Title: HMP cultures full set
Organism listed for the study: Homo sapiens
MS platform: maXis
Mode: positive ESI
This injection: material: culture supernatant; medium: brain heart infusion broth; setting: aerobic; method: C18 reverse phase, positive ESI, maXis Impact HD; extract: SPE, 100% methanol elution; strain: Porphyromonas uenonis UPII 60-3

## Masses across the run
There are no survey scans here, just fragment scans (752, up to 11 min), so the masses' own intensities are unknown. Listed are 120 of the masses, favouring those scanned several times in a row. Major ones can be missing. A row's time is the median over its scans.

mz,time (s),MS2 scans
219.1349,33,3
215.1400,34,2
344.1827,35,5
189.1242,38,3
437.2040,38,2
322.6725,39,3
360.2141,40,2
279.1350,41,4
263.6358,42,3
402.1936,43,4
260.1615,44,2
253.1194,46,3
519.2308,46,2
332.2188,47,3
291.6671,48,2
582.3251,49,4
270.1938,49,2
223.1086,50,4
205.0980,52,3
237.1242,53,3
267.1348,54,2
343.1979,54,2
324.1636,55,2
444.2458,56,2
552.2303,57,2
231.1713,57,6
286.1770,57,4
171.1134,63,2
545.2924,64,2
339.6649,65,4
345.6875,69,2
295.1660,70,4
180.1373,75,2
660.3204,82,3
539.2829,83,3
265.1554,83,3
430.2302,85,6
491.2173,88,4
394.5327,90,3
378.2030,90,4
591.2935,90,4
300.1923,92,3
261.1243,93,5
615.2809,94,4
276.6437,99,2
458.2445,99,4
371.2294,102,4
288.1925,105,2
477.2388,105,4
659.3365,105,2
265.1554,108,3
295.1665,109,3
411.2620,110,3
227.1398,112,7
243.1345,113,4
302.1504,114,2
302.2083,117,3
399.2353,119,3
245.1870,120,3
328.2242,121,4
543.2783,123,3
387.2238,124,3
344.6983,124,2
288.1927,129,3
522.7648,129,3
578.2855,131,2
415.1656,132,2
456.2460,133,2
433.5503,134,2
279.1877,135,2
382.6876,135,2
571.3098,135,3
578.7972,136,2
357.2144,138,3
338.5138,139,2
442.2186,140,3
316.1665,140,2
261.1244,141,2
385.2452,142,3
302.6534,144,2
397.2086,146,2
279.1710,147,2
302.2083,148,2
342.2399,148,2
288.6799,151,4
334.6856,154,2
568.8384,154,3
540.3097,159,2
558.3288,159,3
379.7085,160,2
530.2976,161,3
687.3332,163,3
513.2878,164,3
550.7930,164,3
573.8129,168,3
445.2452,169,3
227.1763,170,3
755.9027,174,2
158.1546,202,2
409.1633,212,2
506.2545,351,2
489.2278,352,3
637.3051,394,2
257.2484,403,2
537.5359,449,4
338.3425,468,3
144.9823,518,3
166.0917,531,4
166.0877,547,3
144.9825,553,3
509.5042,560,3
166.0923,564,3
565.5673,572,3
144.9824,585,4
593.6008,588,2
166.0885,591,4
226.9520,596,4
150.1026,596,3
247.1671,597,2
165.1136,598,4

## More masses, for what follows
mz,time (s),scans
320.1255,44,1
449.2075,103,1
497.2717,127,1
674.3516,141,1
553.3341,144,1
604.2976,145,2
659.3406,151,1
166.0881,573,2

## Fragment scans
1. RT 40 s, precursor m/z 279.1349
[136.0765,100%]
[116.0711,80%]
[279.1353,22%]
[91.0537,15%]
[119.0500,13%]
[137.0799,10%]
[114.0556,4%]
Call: C14H18N2O4, seen as [M+H]+. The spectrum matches tyrosyl-proline, NC(Cc1ccc(O)cc1)C(=O)N1CCCC1C(=O)O (MSI level 2).
Assigned peaks: 91.0537 = C7H7+ benzyl/tropylium | 114.0556 = C5H8NO2+ | 116.0711 = C5H10NO2+ | 119.0500 = C8H7O+ | 136.0765 = C8H10NO+ tyrosine immonium | 279.1353 = C14H19N2O4+ precursor

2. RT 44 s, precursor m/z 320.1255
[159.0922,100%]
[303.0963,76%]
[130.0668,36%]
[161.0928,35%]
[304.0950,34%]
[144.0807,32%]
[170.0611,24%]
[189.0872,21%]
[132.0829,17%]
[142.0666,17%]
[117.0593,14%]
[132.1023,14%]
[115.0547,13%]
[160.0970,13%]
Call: Tentatively Tryptophyl-Aspartate, NC(Cc1c[nH]c2ccccc12)C(=O)NC(CC(=O)O)C(=O)O or a related isomer (C15H17N3O5, [M+H]+). Likely class: Carboxylic acids and derivatives.
Assigned peaks: 115.0547 = C9H7+ | 144.0807 = C10H10N+ | 159.0922 = C10H11N2+ | 161.0928 = C6H13N2O3+ | 189.0872 = C7H13N2O4+ | 303.0963 = C15H15N2O5+

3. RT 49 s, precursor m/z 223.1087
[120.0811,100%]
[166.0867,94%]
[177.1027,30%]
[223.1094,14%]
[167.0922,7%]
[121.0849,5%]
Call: Glycyl-L-phenylalanine, C11H14N2O3, [M+H]+, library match (level 2). SMILES NCC(=O)NC(Cc1ccccc1)C(=O)O.
Assigned peaks: 120.0811 = C8H10N+ phenylalanine immonium | 166.0867 = C9H12NO2+ | 177.1027 = C10H13N2O+ | 223.1094 = C11H15N2O3+ precursor

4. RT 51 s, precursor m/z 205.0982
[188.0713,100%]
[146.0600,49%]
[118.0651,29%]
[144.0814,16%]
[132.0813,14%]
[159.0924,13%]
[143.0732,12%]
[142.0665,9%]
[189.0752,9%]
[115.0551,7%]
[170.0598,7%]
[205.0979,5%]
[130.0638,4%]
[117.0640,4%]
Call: [M+H]+ of Tryptophan (C11H12N2O2); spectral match. NC(Cc1c[nH]c2ccccc12)C(=O)O. Class: Organoheterocyclic compounds / Indoles and derivatives.
Assigned peaks: 115.0551 = C9H7+ | 118.0651 = C8H8N+ | 130.0638 = C9H8N+ indolylmethyl (quinolinium) | 132.0813 = C9H10N+ | 143.0732 = C10H9N+• | 144.0814 = C10H10N+ | 146.0600 = C9H8NO+ | 159.0924 = C10H11N2+ tryptophan immonium | 170.0598 = C11H8NO+ | 188.0713 = C11H10NO2+ | 205.0979 = C11H13N2O2+ precursor

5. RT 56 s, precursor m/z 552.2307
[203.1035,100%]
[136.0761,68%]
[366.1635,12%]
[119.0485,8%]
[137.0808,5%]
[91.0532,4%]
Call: Tentatively CC(NC(=O)C(N)CC(=O)O)C(=O)NC(Cc1ccc(O)cc1)C(=O)N1CCCC1C(=O)NC(CO)C(=O)O or a related isomer (C24H33N5O10, [M+H]+). Likely class: Polypeptides.
Assigned peaks: 91.0532 = C7H7+ | 119.0485 = C8H7O+ | 136.0761 = C8H10NO+ | 203.1035 = C8H15N2O4+

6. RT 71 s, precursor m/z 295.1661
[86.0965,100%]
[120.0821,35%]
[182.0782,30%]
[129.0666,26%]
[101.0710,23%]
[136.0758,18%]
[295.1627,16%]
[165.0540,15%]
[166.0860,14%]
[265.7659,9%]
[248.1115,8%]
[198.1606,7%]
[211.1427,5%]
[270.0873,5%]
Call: Likely H-Leu-Tyr-OH, CC(C)CC(N)C(=O)NC(Cc1ccc(O)cc1)C(=O)O or a close isomer (C15H22N2O4, [M+H]+). Likely class: Carboxylic acids and derivatives.
Possible structures for C15H22N2O4 [M+H]+ (probability): H-Leu-Tyr-OH, CC(C)CC(N)C(=O)NC(Cc1ccc(O)cc1)C(=O)O: 0.32 | Ile-Tyr, CCC(C)C(N)C(=O)NC(Cc1ccc(O)cc1)C(=O)O: 0.11 | something else: 0.57
Assigned peaks: 86.0965 = C5H12N+ | 101.0710 = C4H9N2O+ | 129.0666 = C5H9N2O2+ | 136.0758 = C8H10NO+ | 165.0540 = C9H9O3+ | 166.0860 = C9H12NO2+ | 211.1427 = C11H19N2O2+ | 295.1627 = C15H23N2O4+ precursor

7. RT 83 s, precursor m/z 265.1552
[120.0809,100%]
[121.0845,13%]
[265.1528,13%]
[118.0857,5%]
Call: Phenylalanylvaline, CC(C)C(NC(=O)C(N)Cc1ccccc1)C(=O)O or a close isomer (C14H20N2O3, [M+H]+). Likely class: Carboxylic acids and derivatives.
Assigned peaks: 118.0857 = C5H12NO2+ | 120.0809 = C8H10N+ | 265.1528 = C14H21N2O3+ precursor

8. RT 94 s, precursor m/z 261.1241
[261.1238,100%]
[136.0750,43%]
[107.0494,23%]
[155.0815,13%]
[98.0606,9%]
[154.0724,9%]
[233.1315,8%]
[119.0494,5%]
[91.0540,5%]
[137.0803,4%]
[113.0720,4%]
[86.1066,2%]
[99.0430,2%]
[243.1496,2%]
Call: [M+H]+ of C14H16N2O3. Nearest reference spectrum cyclo(tyrosyl-prolyl), O=C1C(Cc2ccc(O)cc2)N=C(O)C2CCCN12; the fit is partial, so an isomer is as likely.
Assigned peaks: 91.0540 = C7H7+ | 98.0606 = C5H8NO+ | 107.0494 = C7H7O+ | 119.0494 = C8H7O+ | 136.0750 = C8H10NO+ | 154.0724 = C7H10N2O2+• | 155.0815 = C7H11N2O2+ | 261.1238 = C14H17N2O3+ precursor

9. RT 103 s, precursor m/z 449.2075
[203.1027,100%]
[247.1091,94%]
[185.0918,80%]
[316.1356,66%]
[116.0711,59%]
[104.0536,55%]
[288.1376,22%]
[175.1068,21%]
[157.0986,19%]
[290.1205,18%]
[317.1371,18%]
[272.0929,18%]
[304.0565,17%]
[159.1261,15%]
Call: Likely CSCCC(NC(=O)C(NC(=O)C(N)C(C)O)C(C)O)C(=O)N1CCCC1C(=O)O or a close isomer (C18H32N4O7S, [M+H]+). Likely class: Carboxylic acids and derivatives.
Assigned peaks: 104.0536 = C4H10NS+ | 116.0711 = C5H10NO2+ | 175.1068 = C7H15N2O3+ | 185.0918 = C8H13N2O3+ | 203.1027 = C8H15N2O4+ | 247.1091 = C10H19N2O3S+ | 288.1376 = C12H22N3O3S+

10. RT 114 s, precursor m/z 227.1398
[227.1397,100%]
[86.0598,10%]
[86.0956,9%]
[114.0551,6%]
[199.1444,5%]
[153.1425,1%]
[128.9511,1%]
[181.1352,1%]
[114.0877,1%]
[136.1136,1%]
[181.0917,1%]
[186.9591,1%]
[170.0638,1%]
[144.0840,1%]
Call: C11H19N2O3+; most likely C11H18N2O3 as [M+H]+. No structure assigned. Likely class: Carboxylic acids and derivatives. A better scan would help confirm this.
Possible structures for C11H18N2O3 [M+H]+ (probability): cyclo(L-Leu-L-4-Hyp), CC(C)CC1NC(=O)C2CC(O)CN2C1=O: 0.15 | CCC(C)C1NC(=O)C2CC(O)CN2C1=O: 0.11 | CC(C)CC1NC(=O)C2C(O)CCN2C1=O: 0.09 | CCC(C)C1NC(=O)C2C(O)CCN2C1=O: 0.08 | CCC(C)C1NC(=O)C2CCC(O)N2C1=O: 0.04 | something else: 0.53
Assigned peaks: 86.0598 = C4H8NO+ | 86.0956 = C5H12N+ | 114.0551 = C5H8NO2+ | 199.1444 = C10H19N2O2+ | 227.1397 = C11H19N2O3+ precursor

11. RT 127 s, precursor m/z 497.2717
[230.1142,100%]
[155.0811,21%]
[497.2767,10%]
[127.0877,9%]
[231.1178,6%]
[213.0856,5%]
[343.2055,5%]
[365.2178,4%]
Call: Tentatively CCC(C)C(NC(=O)C1CCCN1C(=O)CN)C(=O)N1CCCC1C(=O)NC(CC(N)=O)C(=O)O or a related isomer (C22H36N6O7, [M+H]+).
Assigned peaks: 155.0811 = C7H11N2O2+ | 213.0856 = C9H13N2O4+ | 365.2178 = C18H29N4O4+

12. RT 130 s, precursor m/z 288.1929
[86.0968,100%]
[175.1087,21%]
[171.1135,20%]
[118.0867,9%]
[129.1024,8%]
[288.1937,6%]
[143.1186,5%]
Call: Tentatively Ile-Gly-Val, CCC(C)C(N)C(=O)NCC(=O)NC(C(=O)O)C(C)C or a related isomer (C13H25N3O4, [M+H]+). Likely class: Polypeptides.
Assigned peaks: 86.0968 = C5H12N+ | 118.0867 = C5H12NO2+ | 129.1024 = C6H13N2O+ | 143.1186 = C7H15N2O+ | 171.1135 = C8H15N2O2+ | 175.1087 = C10H13N3+• | 288.1937 = C13H26N3O4+ precursor

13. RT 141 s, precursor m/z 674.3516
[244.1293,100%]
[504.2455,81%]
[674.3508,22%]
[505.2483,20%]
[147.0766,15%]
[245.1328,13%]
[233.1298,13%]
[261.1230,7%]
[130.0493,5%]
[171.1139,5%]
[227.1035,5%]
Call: Tentatively CC(N)C(=O)NC(C(=O)N1CCCC1C(=O)NC(Cc1ccc(O)cc1)C(=O)N1CCCC1C(=O)NC(CCC(N)=O)C(=O)O)C(C)C or a related isomer (C32H47N7O9, [M+H]+).
Assigned peaks: 130.0493 = C5H8NO3+ | 147.0766 = C5H11N2O3+ | 261.1230 = C14H17N2O3+ | 674.3508 = C32H48N7O9+ precursor

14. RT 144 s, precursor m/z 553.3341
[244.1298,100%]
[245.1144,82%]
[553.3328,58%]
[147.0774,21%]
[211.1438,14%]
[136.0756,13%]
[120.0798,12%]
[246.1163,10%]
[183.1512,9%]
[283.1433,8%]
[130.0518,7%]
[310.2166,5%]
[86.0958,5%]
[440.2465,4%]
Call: Tentatively CC(C)CC(N)C(=O)N1CCCC1C(=O)NC(C(=O)N1CCCC1C(=O)NC(CCC(N)=O)C(=O)O)C(C)C or a related isomer (C26H44N6O7, [M+H]+).
Assigned peaks: 86.0958 = C5H12N+ | 120.0798 = C8H10N+ | 136.0756 = C8H10NO+ | 147.0774 = C8H9N3+• | 211.1438 = C11H19N2O2+ | 245.1144 = C11H13N6O+ | 283.1433 = C17H19N2O2+ | 310.2166 = C21H28NO+ | 440.2465 = C20H34N5O6+ | 553.3328 = C26H45N6O7+ precursor

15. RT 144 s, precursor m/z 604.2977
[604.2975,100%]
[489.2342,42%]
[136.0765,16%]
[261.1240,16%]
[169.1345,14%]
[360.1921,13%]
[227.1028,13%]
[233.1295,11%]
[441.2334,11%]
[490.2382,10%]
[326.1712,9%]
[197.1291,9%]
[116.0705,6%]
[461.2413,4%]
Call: Likely beta-casochemotide-1, CC(C)C(NC(=O)C1CCCN1C(=O)C(N)Cc1ccc(O)cc1)C(=O)NC(CCC(=O)O)C(=O)N1CCCC1C(=O)O or a close isomer (C29H41N5O9, [M+H]+). Likely class: Polypeptides.
Assigned peaks: 116.0705 = C5H10NO2+ | 136.0765 = C8H10NO+ | 197.1291 = C10H17N2O2+ | 227.1028 = C10H15N2O4+ | 233.1295 = C13H17N2O2+ | 261.1240 = C14H17N2O3+ | 326.1712 = C15H24N3O5+ | 441.2334 = C20H33N4O7+ | 489.2342 = C24H33N4O7+ | 604.2975 = C29H42N5O9+ precursor

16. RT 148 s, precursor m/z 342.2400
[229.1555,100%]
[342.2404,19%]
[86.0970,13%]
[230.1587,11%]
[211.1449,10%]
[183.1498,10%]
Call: diprotin A, CCC(C)C(N)C(=O)N1CCCC1C(=O)NC(C(=O)O)C(C)CC or a close isomer (C17H31N3O4, [M+H]+). Likely class: Carboxylic acids and derivatives.
Possible structures for C17H31N3O4 [M+H]+ (probability): diprotin A, CCC(C)C(N)C(=O)N1CCCC1C(=O)NC(C(=O)O)C(C)CC: 0.20 | Leu-Pro-Ile, CCC(C)C(NC(=O)C1CCCN1C(=O)C(N)CC(C)C)C(=O)O: 0.07 | Ile-Pro-Leu, CCC(C)C(N)C(=O)N1CCCC1C(=O)NC(CC(C)C)C(=O)O: 0.06 | Leu-Pro-Leu, CC(C)CC(N)C(=O)N1CCCC1C(=O)NC(CC(C)C)C(=O)O: 0.05 | something else: 0.62
Assigned peaks: 86.0970 = C5H12N+ | 183.1498 = C10H19N2O+ | 211.1449 = C11H19N2O2+ | 229.1555 = C11H21N2O3+ | 342.2404 = C17H32N3O4+ precursor

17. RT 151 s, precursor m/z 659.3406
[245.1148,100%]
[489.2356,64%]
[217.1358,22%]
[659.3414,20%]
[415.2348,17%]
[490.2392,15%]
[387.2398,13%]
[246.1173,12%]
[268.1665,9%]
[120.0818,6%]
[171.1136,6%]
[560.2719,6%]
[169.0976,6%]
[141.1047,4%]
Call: Likely CC(NC(=O)C(N)C(C)C)C(=O)N1CCCC1C(=O)NC(Cc1ccccc1)C(=O)N1CCCC1C(=O)NC(CCC(=O)O)C(=O)O or a close isomer (C32H46N6O9, [M+H]+). Likely class: Carboxylic acids and derivatives.
Assigned peaks: 169.0976 = C8H13N2O2+ | 171.1136 = C8H15N2O2+ | 560.2719 = C27H38N5O8+ | 659.3414 = C32H47N6O9+ precursor

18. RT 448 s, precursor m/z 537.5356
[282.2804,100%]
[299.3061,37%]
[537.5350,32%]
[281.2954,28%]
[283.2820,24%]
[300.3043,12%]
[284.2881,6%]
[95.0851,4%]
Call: Tentatively N-[2-(hexadecanoylamino)ethyl]hexadecanamide, CCCCCCCCCCCCCCCC(=O)NCCNC(=O)CCCCCCCCCCCCCCC or a related isomer (C34H68N2O2, [M+H]+). Likely class: Fatty Acyls. A better scan would help confirm this.
Assigned peaks: 95.0851 = C7H11+ | 281.2954 = C18H37N2+ | 282.2804 = C18H36NO+ | 299.3061 = C18H39N2O+ | 537.5350 = C34H69N2O2+ precursor

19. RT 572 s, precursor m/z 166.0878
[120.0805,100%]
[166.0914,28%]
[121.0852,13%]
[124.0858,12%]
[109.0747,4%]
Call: Likely Phenylalanine, NC(Cc1ccccc1)C(=O)O (C9H11NO2, [M+H]+). Likely class: Carboxylic acids and derivatives.
Possible structures for C9H11NO2 [M+H]+ (probability): Phenylalanine, NC(Cc1ccccc1)C(=O)O: 0.86 | something else: 0.14
Assigned peaks: 120.0805 = C8H10N+ phenylalanine immonium

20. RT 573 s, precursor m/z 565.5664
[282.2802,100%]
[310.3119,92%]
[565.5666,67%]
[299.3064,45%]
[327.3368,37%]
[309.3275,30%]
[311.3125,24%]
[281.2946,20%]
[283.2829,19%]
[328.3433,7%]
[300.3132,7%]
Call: Likely N-[2-(hexadecanoylamino)ethyl]octadecanamide, CCCCCCCCCCCCCCCCCC(=O)NCCNC(=O)CCCCCCCCCCCCCCC or a close isomer (C36H72N2O2, [M+H]+).
Assigned peaks: 281.2946 = C18H37N2+ | 282.2802 = C18H36NO+ | 299.3064 = C18H39N2O+ | 309.3275 = C20H41N2+ | 310.3119 = C20H40NO+ | 327.3368 = C20H43N2O+ | 565.5666 = C36H73N2O2+ precursor

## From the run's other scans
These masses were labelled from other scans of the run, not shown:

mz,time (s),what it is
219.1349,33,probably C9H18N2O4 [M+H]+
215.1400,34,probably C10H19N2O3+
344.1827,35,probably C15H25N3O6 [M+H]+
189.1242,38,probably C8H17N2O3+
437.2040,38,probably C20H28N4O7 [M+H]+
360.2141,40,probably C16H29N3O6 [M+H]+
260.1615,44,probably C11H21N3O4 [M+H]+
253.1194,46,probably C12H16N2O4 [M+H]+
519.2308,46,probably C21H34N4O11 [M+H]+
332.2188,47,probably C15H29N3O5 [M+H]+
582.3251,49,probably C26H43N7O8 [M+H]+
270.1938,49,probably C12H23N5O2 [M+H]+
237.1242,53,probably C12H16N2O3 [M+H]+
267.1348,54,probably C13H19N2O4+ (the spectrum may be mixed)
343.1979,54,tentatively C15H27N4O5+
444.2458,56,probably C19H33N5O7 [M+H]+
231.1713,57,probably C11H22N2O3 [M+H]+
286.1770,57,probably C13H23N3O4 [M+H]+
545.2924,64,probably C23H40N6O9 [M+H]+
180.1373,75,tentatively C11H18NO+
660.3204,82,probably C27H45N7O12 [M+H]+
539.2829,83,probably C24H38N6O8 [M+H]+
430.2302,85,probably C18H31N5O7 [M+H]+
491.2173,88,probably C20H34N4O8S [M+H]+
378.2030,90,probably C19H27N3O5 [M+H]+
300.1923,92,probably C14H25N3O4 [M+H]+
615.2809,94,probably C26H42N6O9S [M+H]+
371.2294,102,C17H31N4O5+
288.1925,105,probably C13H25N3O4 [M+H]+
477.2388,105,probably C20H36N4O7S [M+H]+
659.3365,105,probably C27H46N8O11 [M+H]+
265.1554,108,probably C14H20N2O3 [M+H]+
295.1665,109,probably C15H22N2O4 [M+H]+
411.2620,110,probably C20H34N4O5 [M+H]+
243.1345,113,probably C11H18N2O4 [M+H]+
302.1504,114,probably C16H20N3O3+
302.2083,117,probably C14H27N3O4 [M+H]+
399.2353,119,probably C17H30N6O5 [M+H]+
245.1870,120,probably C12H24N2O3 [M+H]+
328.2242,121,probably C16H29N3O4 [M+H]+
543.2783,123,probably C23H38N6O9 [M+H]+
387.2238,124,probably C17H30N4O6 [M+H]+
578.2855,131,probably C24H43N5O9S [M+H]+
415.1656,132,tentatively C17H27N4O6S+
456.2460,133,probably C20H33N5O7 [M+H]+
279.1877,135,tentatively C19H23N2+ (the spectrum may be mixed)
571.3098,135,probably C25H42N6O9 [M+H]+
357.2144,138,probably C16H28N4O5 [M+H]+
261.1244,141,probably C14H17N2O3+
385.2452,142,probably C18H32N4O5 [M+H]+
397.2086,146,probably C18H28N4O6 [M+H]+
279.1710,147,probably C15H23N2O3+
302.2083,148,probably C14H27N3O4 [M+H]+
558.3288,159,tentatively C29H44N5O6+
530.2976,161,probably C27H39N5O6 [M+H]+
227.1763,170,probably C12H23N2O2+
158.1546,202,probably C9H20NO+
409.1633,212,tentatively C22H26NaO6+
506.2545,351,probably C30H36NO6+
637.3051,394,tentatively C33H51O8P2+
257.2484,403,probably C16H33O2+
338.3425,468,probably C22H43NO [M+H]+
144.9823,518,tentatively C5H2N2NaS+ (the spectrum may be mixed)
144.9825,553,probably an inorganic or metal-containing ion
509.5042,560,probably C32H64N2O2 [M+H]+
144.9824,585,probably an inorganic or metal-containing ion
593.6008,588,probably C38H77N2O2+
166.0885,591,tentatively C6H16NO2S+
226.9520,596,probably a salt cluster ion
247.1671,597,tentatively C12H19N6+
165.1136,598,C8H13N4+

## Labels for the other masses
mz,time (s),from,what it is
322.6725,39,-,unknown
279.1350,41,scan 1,"putatively tyrosyl-proline, C14H18N2O4 [M+H]+"
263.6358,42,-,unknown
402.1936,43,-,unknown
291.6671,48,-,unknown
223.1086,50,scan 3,"putatively Glycyl-L-phenylalanine, C11H14N2O3 [M+H]+"
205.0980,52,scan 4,"putatively Tryptophan, C11H12N2O2 [M+H]+"
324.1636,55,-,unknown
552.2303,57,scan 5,"tentatively CC(NC(=O)C(N)CC(=O)O)C(=O)NC(Cc1ccc(O)cc1)C(=O)N1CCCC1C(=O)NC(CO)C(=O)O or an isomer, C24H33N5O10 [M+H]+"
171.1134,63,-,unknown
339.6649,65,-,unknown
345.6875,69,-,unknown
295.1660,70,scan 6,"likely H-Leu-Tyr-OH or an isomer, C15H22N2O4 [M+H]+"
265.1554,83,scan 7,"Phenylalanylvaline or an isomer, C14H20N2O3 [M+H]+"
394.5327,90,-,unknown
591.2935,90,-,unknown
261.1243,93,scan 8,"tentatively cyclo(tyrosyl-prolyl) or an isomer, C14H16N2O3 [M+H]+"
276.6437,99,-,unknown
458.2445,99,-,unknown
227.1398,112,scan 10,probably C11H18N2O3 [M+H]+
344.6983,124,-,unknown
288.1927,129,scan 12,"tentatively Ile-Gly-Val or an isomer, C13H25N3O4 [M+H]+"
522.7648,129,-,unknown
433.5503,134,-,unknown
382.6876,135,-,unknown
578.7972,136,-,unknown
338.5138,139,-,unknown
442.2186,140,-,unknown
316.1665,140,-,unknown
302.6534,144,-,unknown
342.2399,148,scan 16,"diprotin A or an isomer, C17H31N3O4 [M+H]+"
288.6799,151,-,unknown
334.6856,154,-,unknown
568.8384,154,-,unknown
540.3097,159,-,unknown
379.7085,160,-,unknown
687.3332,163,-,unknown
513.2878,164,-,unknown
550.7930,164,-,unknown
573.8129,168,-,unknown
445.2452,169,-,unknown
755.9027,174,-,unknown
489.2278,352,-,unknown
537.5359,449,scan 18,"tentatively N-[2-(hexadecanoylamino)ethyl]hexadecanamide or an isomer, C34H68N2O2 [M+H]+, usually a lab contaminant"
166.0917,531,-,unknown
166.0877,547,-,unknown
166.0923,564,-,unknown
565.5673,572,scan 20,"likely N-[2-(hexadecanoylamino)ethyl]octadecanamide or an isomer, C36H72N2O2 [M+H]+, usually a lab contaminant"
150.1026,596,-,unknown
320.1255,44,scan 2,"tentatively Tryptophyl-Aspartate or an isomer, C15H17N3O5 [M+H]+"
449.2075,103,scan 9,"likely CSCCC(NC(=O)C(NC(=O)C(N)C(C)O)C(C)O)C(=O)N1CCCC1C(=O)O or an isomer, C18H32N4O7S [M+H]+"
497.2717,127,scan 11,"tentatively CCC(C)C(NC(=O)C1CCCN1C(=O)CN)C(=O)N1CCCC1C(=O)NC(CC(N)=O)C(=O)O or an isomer, C22H36N6O7 [M+H]+"
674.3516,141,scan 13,"tentatively CC(N)C(=O)NC(C(=O)N1CCCC1C(=O)NC(Cc1ccc(O)cc1)C(=O)N1CCCC1C(=O)NC(CCC(N)=O)C(=O)O)C(C)C or an isomer, C32H47N7O9 [M+H]+"
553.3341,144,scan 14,"tentatively CC(C)CC(N)C(=O)N1CCCC1C(=O)NC(C(=O)N1CCCC1C(=O)NC(CCC(N)=O)C(=O)O)C(C)C or an isomer, C26H44N6O7 [M+H]+"
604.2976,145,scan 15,"likely beta-casochemotide-1 or an isomer, C29H41N5O9 [M+H]+"
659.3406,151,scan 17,"likely CC(NC(=O)C(N)C(C)C)C(=O)N1CCCC1C(=O)NC(Cc1ccccc1)C(=O)N1CCCC1C(=O)NC(CCC(=O)O)C(=O)O or an isomer, C32H46N6O9 [M+H]+"
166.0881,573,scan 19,"likely Phenylalanine, C9H11NO2 [M+H]+"

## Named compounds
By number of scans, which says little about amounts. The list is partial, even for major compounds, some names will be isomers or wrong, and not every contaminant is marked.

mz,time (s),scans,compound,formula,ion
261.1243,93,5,tentatively cyclo(tyrosyl-prolyl) or an isomer,C14H16N2O3,[M+H]+
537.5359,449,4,"tentatively N-[2-(hexadecanoylamino)ethyl]hexadecanamide or an isomer, usually a lab contaminant",C34H68N2O2,[M+H]+
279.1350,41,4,putatively tyrosyl-proline,C14H18N2O4,[M+H]+
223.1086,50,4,putatively Glycyl-L-phenylalanine,C11H14N2O3,[M+H]+
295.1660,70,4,likely H-Leu-Tyr-OH or an isomer,C15H22N2O4,[M+H]+
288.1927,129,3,tentatively Ile-Gly-Val or an isomer,C13H25N3O4,[M+H]+
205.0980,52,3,putatively Tryptophan,C11H12N2O2,[M+H]+
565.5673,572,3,"likely N-[2-(hexadecanoylamino)ethyl]octadecanamide or an isomer, usually a lab contaminant",C36H72N2O2,[M+H]+
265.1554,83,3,Phenylalanylvaline or an isomer,C14H20N2O3,[M+H]+
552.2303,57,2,tentatively CC(NC(=O)C(N)CC(=O)O)C(=O)NC(Cc1ccc(O)cc1)C(=O)N1CCCC1C(=O)NC(CO)C(=O)O or an isomer,C24H33N5O10,[M+H]+
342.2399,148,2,diprotin A or an isomer,C17H31N3O4,[M+H]+
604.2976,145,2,likely beta-casochemotide-1 or an isomer,C29H41N5O9,[M+H]+
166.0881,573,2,likely Phenylalanine,C9H11NO2,[M+H]+
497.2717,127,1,tentatively CCC(C)C(NC(=O)C1CCCN1C(=O)CN)C(=O)N1CCCC1C(=O)NC(CC(N)=O)C(=O)O or an isomer,C22H36N6O7,[M+H]+
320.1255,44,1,tentatively Tryptophyl-Aspartate or an isomer,C15H17N3O5,[M+H]+
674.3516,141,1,tentatively CC(N)C(=O)NC(C(=O)N1CCCC1C(=O)NC(Cc1ccc(O)cc1)C(=O)N1CCCC1C(=O)NC(CCC(N)=O)C(=O)O)C(C)C or an isomer,C32H47N7O9,[M+H]+
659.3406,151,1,likely CC(NC(=O)C(N)C(C)C)C(=O)N1CCCC1C(=O)NC(Cc1ccccc1)C(=O)N1CCCC1C(=O)NC(CCC(=O)O)C(=O)O or an isomer,C32H46N6O9,[M+H]+
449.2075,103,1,likely CSCCC(NC(=O)C(NC(=O)C(N)C(C)O)C(C)O)C(=O)N1CCCC1C(=O)O or an isomer,C18H32N4O7S,[M+H]+
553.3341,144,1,tentatively CC(C)CC(N)C(=O)N1CCCC1C(=O)NC(C(=O)N1CCCC1C(=O)NC(CCC(N)=O)C(=O)O)C(C)C or an isomer,C26H44N6O7,[M+H]+